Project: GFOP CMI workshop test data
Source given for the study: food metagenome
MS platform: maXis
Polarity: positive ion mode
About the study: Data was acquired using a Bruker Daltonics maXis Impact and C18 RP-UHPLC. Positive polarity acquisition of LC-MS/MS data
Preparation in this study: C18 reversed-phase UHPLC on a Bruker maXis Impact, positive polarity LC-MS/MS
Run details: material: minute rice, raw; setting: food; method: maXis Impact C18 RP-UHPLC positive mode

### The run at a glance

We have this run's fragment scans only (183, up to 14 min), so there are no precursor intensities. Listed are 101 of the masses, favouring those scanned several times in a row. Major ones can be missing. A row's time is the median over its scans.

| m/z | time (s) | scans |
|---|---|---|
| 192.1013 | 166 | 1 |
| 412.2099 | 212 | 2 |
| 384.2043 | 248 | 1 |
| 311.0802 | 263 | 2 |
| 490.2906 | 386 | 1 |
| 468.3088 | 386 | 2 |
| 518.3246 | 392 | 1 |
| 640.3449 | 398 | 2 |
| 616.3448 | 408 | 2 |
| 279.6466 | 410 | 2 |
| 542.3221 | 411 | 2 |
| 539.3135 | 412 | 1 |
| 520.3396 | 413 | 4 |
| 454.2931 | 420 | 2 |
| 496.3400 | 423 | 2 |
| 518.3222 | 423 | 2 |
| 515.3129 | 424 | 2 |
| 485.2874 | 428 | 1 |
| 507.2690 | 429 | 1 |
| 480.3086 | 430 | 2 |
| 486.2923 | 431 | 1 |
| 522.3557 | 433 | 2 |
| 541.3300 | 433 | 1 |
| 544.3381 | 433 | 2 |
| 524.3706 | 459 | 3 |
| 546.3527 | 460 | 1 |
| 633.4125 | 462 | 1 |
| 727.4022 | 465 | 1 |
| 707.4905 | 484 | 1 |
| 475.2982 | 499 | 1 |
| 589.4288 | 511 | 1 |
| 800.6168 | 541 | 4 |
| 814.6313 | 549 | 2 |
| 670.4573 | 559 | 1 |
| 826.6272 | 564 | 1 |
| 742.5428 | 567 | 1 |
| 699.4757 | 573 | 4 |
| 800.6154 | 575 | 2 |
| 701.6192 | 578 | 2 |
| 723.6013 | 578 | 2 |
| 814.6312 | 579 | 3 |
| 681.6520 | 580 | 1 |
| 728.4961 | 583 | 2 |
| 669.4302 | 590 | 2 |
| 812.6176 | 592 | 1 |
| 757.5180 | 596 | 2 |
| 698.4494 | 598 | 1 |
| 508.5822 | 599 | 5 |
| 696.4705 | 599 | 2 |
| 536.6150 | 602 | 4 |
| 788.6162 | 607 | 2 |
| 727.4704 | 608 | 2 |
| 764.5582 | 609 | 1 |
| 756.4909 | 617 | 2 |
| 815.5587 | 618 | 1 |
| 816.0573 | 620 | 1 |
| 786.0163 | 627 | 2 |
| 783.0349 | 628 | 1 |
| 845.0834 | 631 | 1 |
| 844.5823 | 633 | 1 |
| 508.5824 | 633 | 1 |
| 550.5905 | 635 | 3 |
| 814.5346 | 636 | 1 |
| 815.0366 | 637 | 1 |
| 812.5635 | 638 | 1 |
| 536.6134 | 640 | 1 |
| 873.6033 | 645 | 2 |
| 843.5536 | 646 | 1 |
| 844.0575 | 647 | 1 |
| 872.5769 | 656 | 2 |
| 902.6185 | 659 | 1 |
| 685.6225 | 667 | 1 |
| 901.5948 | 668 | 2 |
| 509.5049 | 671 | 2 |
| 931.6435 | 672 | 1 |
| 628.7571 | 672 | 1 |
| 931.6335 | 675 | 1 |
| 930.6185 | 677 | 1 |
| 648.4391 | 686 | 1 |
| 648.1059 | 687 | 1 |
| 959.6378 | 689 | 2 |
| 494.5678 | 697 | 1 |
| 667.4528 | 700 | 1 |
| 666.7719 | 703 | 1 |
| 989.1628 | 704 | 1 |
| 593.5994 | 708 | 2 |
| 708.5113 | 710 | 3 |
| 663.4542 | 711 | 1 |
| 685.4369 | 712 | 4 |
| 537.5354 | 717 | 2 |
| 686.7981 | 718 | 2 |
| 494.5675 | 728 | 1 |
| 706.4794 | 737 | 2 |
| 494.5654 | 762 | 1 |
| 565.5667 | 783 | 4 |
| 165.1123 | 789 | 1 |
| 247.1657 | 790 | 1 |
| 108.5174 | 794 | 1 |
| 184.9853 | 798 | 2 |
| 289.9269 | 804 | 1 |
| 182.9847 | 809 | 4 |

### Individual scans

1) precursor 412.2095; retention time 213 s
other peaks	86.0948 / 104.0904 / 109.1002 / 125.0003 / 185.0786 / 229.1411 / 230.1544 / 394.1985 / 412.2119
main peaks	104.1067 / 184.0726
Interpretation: A weak lead: LPC 9:1;O, C17H34NO8P, [M+H]+. (p = 0.51).
Annotated peaks: 412.2119 C17H35NO8P+ (precursor); 394.1985 C17H33NO7P+; 230.1544 C15H20NO+; 184.0726 C5H15NO4P+; 125.0003 C2H6O4P+; 104.1067 C5H14NO+

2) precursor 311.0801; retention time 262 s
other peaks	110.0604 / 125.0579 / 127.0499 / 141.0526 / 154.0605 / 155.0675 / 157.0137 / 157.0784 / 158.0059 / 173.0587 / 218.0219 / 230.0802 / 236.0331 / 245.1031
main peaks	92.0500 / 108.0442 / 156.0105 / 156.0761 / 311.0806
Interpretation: Likely Sulfadimethoxine, COc1cc(NS(=O)(=O)c2ccc(N)cc2)nc(OC)n1 (C12H14N4O4S, [M+H]+). (p = 0.79). Class: Benzene and substituted derivatives.
Annotated peaks: 311.0806 C12H15N4O4S+ (precursor); 245.1031 C12H13N4O2+; 218.0219 C6H8N3O4S+ (piece *S(=O)(=O)Nc1cc(OC)nc(OC)n1); 156.0761 C6H10N3O2+ (piece *Nc1cc(OC)nc(OC)n1); 156.0105 C6H6NO2S+ (piece *S(=O)(=O)c1ccc(N)cc1); 154.0605 C6H8N3O2+ (piece *Nc1cc(OC)nc(OC)n1); 108.0442 C6H6NO+; 92.0500 C6H6N+ (piece *c1ccc(N)cc1)
Ranked candidates for C12H14N4O4S [M+H]+: Sulfadimethoxine, COc1cc(NS(=O)(=O)c2ccc(N)cc2)nc(OC)n1: 0.79; sulphamoprine, COc1cc(OC)nc(NS(=O)(=O)c2ccc(N)cc2)n1: 0.09; Sulfadoxine, COc1ncnc(NS(=O)(=O)c2ccc(N)cc2)c1OC: 0.05; not listed: 0.07

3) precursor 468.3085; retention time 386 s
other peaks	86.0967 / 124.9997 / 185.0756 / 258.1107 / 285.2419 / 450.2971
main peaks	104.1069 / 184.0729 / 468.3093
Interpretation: [M+H]+ of LPC 14:0, C22H46NO7P (rule-based lipid annotation). The spectrum gives chain length, not branching or attachment site.
Annotated peaks: 468.3093 C22H47NO7P+ (precursor); 285.2419 C17H33O3+; 184.0729 C5H15NO4P+; 124.9997 C2H6O4P+; 104.1069 C5H14NO+

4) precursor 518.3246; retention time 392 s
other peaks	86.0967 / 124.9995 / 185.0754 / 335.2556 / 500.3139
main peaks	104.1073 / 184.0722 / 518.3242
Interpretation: [M+H]+ of LPC 18:3, C26H48NO7P (rule-based lipid annotation).
Annotated peaks: 518.3242 C26H49NO7P+ (precursor); 500.3139 C26H47NO6P+; 184.0722 C5H15NO4P+; 124.9995 C2H6O4P+; 104.1073 C5H14NO+; 86.0967 C5H12N+

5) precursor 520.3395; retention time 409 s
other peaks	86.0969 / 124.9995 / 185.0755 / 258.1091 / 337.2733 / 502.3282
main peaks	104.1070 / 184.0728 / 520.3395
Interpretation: lysophosphatidylcholine; LPC 18:2; C26H50NO7P; [M+H]+.
Annotated peaks: 520.3395 C26H51NO7P+ (precursor); 502.3282 C26H49NO6P+; 184.0728 C5H15NO4P+; 124.9995 C2H6O4P+; 104.1070 C5H14NO+

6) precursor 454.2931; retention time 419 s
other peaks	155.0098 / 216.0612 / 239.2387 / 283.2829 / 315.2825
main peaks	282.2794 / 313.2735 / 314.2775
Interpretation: LPE 16:0, C21H44NO7P, [M+H]+; lysophosphatidylethanolamine by its class-specific fragments. Branching and the place of the chain on the backbone are not determined.
Annotated peaks: 313.2735 C19H37O3+; 282.2794 C18H36NO+; 155.0098 C3H8O5P+

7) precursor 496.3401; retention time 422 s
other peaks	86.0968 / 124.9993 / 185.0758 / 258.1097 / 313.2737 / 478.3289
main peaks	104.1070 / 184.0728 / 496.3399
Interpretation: [M+H]+ of LPC 16:0, C24H50NO7P (rule-based lipid annotation). Branching and the place of the chain on the backbone are not determined.
Annotated peaks: 496.3399 C24H51NO7P+ (precursor); 478.3289 C24H49NO6P+; 313.2737 C19H37O3+; 184.0728 C5H15NO4P+; 124.9993 C2H6O4P+; 104.1070 C5H14NO+

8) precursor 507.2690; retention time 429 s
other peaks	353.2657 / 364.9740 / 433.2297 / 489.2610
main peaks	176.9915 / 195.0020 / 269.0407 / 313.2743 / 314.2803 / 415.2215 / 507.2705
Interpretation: Lipid LPG 16:0 (C22H45O9P, [M+Na]+); chains and positions are not fixed. (p = 0.91).
Annotated peaks: 507.2705 C22H45NaO9P+ (precursor); 415.2215 C19H37NaO6P+; 353.2657 C19H38NaO4+; 313.2743 C19H37O3+; 195.0020 C3H9NaO6P+; 176.9915 C3H7NaO5P+

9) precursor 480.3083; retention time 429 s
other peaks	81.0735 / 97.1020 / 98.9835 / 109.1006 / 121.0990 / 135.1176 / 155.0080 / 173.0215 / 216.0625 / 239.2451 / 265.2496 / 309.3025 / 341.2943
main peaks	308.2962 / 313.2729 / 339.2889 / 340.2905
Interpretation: lysophosphatidylethanolamine; LPE 18:1; C23H46NO7P; [M+H]+. The chain is known only by its carbons and double bonds.
Annotated peaks: 339.2889 C21H39O3+; 313.2729 C19H37O3+; 173.0215 C3H10O6P+; 97.1020 C7H13+

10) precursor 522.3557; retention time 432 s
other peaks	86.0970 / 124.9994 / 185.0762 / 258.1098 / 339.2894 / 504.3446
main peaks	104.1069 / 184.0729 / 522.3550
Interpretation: LPC 18:1, C26H52NO7P, [M+H]+; lysophosphatidylcholine by its class-specific fragments. Double-bond position and branching are not determined.
Annotated peaks: 522.3550 C26H53NO7P+ (precursor); 504.3446 C26H51NO6P+; 339.2894 C21H39O3+; 184.0729 C5H15NO4P+; 124.9994 C2H6O4P+; 104.1069 C5H14NO+

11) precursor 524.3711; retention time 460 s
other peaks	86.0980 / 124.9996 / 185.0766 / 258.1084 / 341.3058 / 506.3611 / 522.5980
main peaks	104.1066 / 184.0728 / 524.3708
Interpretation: Fragments are those of a lysophosphatidylcholine. Mass fits LPC 18:0, C26H54NO7P, as [M+H]+. Branching and the place of the chain on the backbone are not determined.
Annotated peaks: 524.3708 C26H55NO7P+ (precursor); 506.3611 C26H53NO6P+; 184.0728 C5H15NO4P+; 124.9996 C2H6O4P+; 104.1066 C5H14NO+

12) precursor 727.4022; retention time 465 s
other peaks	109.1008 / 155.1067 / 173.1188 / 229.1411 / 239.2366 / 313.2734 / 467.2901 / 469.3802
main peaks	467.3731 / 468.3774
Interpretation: Probably PI 25:1;O, C34H63O14P, as [M+H]+. (p = 0.81).
Annotated peaks: 467.3731 C28H51O5+; 313.2734 C19H37O3+; 239.2366 C16H31O+; 155.1067 C9H15O2+; 109.1008 C8H13+

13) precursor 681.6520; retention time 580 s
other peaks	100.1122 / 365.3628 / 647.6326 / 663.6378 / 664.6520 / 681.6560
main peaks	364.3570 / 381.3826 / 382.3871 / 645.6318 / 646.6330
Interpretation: [M+H]+ of C42H84N2O4; a weak lead is CCCCCCC(O)CCCCCCCCCCC(=O)NCCCCCCNC(=O)CCCCCCCCCCC(O)CCCCCC or something close to it.

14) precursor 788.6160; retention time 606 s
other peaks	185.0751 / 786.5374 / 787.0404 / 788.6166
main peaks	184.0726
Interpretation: Fragments are those of a phosphatidylcholine. Mass fits PC 36:1, C44H86NO8P, as [M+H]+. Sum composition; the individual chains are not resolved.
Annotated peaks: 788.6166 C44H87NO8P+ (precursor); 184.0726 C5H15NO4P+

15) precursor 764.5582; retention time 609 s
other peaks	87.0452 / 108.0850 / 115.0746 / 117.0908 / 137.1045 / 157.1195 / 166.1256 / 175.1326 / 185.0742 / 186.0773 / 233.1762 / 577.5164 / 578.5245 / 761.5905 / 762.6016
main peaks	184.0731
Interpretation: Lipid: PC O-36:6 (C44H78NO7P, [M+H]+). Only the total of carbons and double bonds is known.
Annotated peaks: 578.5245 C33H73NO4P+; 577.5164 C37H69O4+; 184.0731 C5H15NO4P+; 175.1326 C9H19O3+; 117.0908 C6H13O2+; 115.0746 C6H11O2+

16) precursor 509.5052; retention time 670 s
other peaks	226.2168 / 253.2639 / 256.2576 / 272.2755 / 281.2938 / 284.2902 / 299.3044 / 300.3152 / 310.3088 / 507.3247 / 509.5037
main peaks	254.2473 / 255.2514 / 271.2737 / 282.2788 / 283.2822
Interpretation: [M+H]+ of C32H64N2O2; a weak lead is N-[2-(tetradecanoylamino)ethyl]hexadecanamide, CCCCCCCCCCCCCCCC(=O)NCCNC(=O)CCCCCCCCCCCCC or something close to it. (p = 0.50).
Annotated peaks: 509.5037 C32H65N2O2+ (precursor); 299.3044 C18H39N2O+; 282.2788 C18H36NO+; 281.2938 C18H37N2+; 271.2737 C16H35N2O+; 254.2473 C16H32NO+; 253.2639 C16H33N2+

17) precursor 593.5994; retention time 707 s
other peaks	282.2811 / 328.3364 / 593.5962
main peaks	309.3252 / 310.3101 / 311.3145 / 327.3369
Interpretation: [M+H]+ of C38H76N2O2; probably CCCCCCCCCCCCCCCCCC(=O)NCCNC(=O)CCCCCCCCCCCCCCCCC or a near isomer. (p = 0.75).
Annotated peaks: 593.5962 C38H77N2O2+ (precursor); 327.3369 C20H43N2O+; 310.3101 C20H40NO+; 309.3252 C20H41N2+

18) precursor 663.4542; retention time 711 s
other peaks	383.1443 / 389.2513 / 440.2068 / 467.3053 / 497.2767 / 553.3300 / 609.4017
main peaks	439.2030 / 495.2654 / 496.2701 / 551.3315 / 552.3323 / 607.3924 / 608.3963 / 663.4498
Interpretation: [M+H]+ of Tris(2,4-di-tert-butylphenyl)phosphate (C42H63O4P); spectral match. CC(C)(C)c1ccc(OP(=O)(Oc2ccc(C(C)(C)C)cc2C(C)(C)C)Oc2ccc(C(C)(C)C)cc2C(C)(C)C)c(C(C)(C)C)c1.
Annotated peaks: 663.4498 C42H64O4P+ (precursor); 608.3963 C38H57O4P+•; 607.3924 C38H56O4P+; 495.2654 C30H40O4P+; 439.2030 C26H32O4P+

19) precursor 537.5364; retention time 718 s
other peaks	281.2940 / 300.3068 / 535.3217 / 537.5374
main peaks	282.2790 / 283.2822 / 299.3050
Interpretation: [M+H]+ of C34H68N2O2; a weak lead is N-[2-(hexadecanoylamino)ethyl]hexadecanamide, CCCCCCCCCCCCCCCC(=O)NCCNC(=O)CCCCCCCCCCCCCCC or something close to it. (p = 0.68).
Annotated peaks: 537.5374 C34H69N2O2+ (precursor); 299.3050 C18H39N2O+; 282.2790 C18H36NO+; 281.2940 C18H37N2+

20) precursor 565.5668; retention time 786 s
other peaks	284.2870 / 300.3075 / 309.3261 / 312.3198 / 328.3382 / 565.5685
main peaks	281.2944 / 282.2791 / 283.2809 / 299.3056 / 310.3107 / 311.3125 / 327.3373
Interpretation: [M+H]+ of C36H72N2O2; probably N-[2-(hexadecanoylamino)ethyl]octadecanamide, CCCCCCCCCCCCCCCCCC(=O)NCCNC(=O)CCCCCCCCCCCCCCC or a near isomer. (p = 0.73).
Annotated peaks: 565.5685 C36H73N2O2+ (precursor); 327.3373 C20H43N2O+; 310.3107 C20H40NO+; 309.3261 C20H41N2+; 299.3056 C18H39N2O+; 282.2791 C18H36NO+; 281.2944 C18H37N2+

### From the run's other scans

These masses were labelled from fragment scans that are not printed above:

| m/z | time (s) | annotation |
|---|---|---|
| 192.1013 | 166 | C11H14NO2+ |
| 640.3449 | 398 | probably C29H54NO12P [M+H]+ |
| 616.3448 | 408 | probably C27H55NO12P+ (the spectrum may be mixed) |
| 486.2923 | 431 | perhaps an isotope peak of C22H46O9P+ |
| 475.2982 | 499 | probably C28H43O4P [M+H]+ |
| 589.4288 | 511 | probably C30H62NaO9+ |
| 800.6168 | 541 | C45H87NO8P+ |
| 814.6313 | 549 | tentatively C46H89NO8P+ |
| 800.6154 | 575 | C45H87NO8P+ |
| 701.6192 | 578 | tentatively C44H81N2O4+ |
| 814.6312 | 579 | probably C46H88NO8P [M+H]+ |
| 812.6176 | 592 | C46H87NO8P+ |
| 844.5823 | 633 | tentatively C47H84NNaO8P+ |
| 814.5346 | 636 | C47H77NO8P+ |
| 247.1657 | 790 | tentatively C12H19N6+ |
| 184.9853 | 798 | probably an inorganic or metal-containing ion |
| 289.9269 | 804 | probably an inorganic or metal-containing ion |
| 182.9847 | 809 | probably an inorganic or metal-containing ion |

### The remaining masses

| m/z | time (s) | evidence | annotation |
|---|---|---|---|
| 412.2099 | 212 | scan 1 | tentatively LPC 9:1;O, C17H34NO8P [M+H]+ |
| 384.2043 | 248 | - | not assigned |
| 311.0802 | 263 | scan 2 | likely Sulfadimethoxine, C12H14N4O4S [M+H]+, often an added standard |
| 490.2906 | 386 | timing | probably [M+Na]+ of the molecule that gives 468.3088 (LPC 14:0) |
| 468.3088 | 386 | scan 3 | LPC 14:0, C22H46NO7P [M+H]+ |
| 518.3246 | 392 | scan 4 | LPC 18:3, C26H48NO7P [M+H]+ |
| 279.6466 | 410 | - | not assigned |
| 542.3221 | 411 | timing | probably [M+Na]+ of the molecule that gives 520.3396 (LPC 18:2) |
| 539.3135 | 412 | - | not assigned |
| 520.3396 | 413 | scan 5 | LPC 18:2, C26H50NO7P [M+H]+ |
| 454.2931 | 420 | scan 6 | LPE 16:0, C21H44NO7P [M+H]+ |
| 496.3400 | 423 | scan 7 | LPC 16:0, C24H50NO7P [M+H]+ |
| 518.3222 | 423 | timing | probably [M+Na]+ of the molecule that gives 496.3400 (LPC 16:0) |
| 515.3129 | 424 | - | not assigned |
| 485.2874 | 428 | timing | probably [M+H]+ of the molecule that gives 507.2690 (LPG 16:0) |
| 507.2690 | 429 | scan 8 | LPG 16:0, C22H45O9P [M+Na]+ |
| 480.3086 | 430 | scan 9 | LPE 18:1, C23H46NO7P [M+H]+ |
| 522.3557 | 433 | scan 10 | LPC 18:1, C26H52NO7P [M+H]+ |
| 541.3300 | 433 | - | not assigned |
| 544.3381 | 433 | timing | probably [M+Na]+ of the molecule that gives 522.3557 (LPC 18:1) |
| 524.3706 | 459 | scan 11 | LPC 18:0, C26H54NO7P [M+H]+ |
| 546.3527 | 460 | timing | probably [M+Na]+ of the molecule that gives 524.3706 (LPC 18:0) |
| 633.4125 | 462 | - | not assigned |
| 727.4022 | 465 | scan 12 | likely PI 25:1;O, C34H63O14P [M+H]+ |
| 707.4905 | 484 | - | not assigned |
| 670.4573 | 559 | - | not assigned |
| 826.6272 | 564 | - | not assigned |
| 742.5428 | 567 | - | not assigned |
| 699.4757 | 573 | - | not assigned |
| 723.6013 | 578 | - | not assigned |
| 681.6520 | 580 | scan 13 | tentatively CCCCCCC(O)CCCCCCCCCCC(=O)NCCCCCCNC(=O)CCCCCCCCCCC(O)CCCCCC or an isomer, C42H84N2O4 [M+H]+, usually a lab contaminant |
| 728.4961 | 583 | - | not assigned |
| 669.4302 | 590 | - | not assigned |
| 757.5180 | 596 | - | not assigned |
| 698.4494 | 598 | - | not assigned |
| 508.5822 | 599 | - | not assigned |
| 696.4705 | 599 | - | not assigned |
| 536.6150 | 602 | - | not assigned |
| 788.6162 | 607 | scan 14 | PC 36:1, C44H86NO8P [M+H]+ |
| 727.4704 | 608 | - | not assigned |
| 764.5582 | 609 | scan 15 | PC O-36:6, C44H78NO7P [M+H]+ |
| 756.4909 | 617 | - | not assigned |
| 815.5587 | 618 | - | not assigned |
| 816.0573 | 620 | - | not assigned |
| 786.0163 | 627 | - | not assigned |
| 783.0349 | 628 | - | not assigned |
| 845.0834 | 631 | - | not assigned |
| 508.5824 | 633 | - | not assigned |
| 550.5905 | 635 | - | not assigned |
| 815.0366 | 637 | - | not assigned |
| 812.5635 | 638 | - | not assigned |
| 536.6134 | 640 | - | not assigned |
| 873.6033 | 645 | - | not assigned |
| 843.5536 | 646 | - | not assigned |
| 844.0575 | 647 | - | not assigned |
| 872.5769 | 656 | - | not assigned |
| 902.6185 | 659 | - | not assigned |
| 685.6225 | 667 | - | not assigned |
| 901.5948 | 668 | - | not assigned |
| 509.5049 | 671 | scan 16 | tentatively N-[2-(tetradecanoylamino)ethyl]hexadecanamide or an isomer, C32H64N2O2 [M+H]+, usually a lab contaminant |
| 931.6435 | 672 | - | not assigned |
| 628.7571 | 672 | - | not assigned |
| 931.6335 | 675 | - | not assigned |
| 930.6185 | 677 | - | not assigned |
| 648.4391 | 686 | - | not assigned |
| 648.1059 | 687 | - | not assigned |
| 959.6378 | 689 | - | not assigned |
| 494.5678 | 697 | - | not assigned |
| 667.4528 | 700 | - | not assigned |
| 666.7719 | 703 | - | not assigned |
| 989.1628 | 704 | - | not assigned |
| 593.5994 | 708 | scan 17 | likely CCCCCCCCCCCCCCCCCC(=O)NCCNC(=O)CCCCCCCCCCCCCCCCC or an isomer, C38H76N2O2 [M+H]+, usually a lab contaminant |
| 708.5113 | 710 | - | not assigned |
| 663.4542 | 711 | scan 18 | putatively Tris(2,4-di-tert-butylphenyl)phosphate, C42H63O4P [M+H]+, usually a lab contaminant |
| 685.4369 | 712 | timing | probably [M+Na]+ of the molecule that gives 663.4542 (putatively Tris(2,4-di-tert-butylphenyl)phosphate), usually a lab contaminant |
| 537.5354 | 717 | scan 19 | tentatively N-[2-(hexadecanoylamino)ethyl]hexadecanamide or an isomer, C34H68N2O2 [M+H]+, usually a lab contaminant |
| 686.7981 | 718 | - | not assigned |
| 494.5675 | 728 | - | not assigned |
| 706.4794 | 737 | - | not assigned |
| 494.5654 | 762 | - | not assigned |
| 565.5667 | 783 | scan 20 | likely N-[2-(hexadecanoylamino)ethyl]octadecanamide or an isomer, C36H72N2O2 [M+H]+, usually a lab contaminant |
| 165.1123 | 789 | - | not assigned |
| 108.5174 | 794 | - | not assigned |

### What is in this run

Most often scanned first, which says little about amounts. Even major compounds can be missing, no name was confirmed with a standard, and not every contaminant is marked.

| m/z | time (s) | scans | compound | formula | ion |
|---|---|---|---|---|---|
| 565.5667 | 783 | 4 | likely N-[2-(hexadecanoylamino)ethyl]octadecanamide or an isomer, usually a lab contaminant | C36H72N2O2 | [M+H]+ |
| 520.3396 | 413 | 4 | LPC 18:2 | C26H50NO7P | [M+H]+ |
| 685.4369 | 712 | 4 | putatively Tris(2,4-di-tert-butylphenyl)phosphate, usually a lab contaminant | C42H63O4P | probably [M+Na]+ |
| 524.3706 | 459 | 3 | LPC 18:0 | C26H54NO7P | [M+H]+ |
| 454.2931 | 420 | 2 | LPE 16:0 | C21H44NO7P | [M+H]+ |
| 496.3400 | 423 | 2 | LPC 16:0 | C24H50NO7P | [M+H]+ |
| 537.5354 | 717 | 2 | tentatively N-[2-(hexadecanoylamino)ethyl]hexadecanamide or an isomer, usually a lab contaminant | C34H68N2O2 | [M+H]+ |
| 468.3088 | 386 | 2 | LPC 14:0 | C22H46NO7P | [M+H]+ |
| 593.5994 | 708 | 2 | likely CCCCCCCCCCCCCCCCCC(=O)NCCNC(=O)CCCCCCCCCCCCCCCCC or an isomer, usually a lab contaminant | C38H76N2O2 | [M+H]+ |
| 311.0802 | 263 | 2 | likely Sulfadimethoxine, often an added standard | C12H14N4O4S | [M+H]+ |
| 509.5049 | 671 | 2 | tentatively N-[2-(tetradecanoylamino)ethyl]hexadecanamide or an isomer, usually a lab contaminant | C32H64N2O2 | [M+H]+ |
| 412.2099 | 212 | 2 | tentatively LPC 9:1;O | C17H34NO8P | [M+H]+ |
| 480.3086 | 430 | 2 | LPE 18:1 | C23H46NO7P | [M+H]+ |
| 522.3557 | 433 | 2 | LPC 18:1 | C26H52NO7P | [M+H]+ |
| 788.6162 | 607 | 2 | PC 36:1 | C44H86NO8P | [M+H]+ |
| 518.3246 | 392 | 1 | LPC 18:3 | C26H48NO7P | [M+H]+ |
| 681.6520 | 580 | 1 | tentatively CCCCCCC(O)CCCCCCCCCCC(=O)NCCCCCCNC(=O)CCCCCCCCCCC(O)CCCCCC or an isomer, usually a lab contaminant | C42H84N2O4 | [M+H]+ |
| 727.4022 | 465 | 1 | likely PI 25:1;O | C34H63O14P | [M+H]+ |
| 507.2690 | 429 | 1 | LPG 16:0 | C22H45O9P | [M+Na]+ |
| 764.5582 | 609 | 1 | PC O-36:6 | C44H78NO7P | [M+H]+ |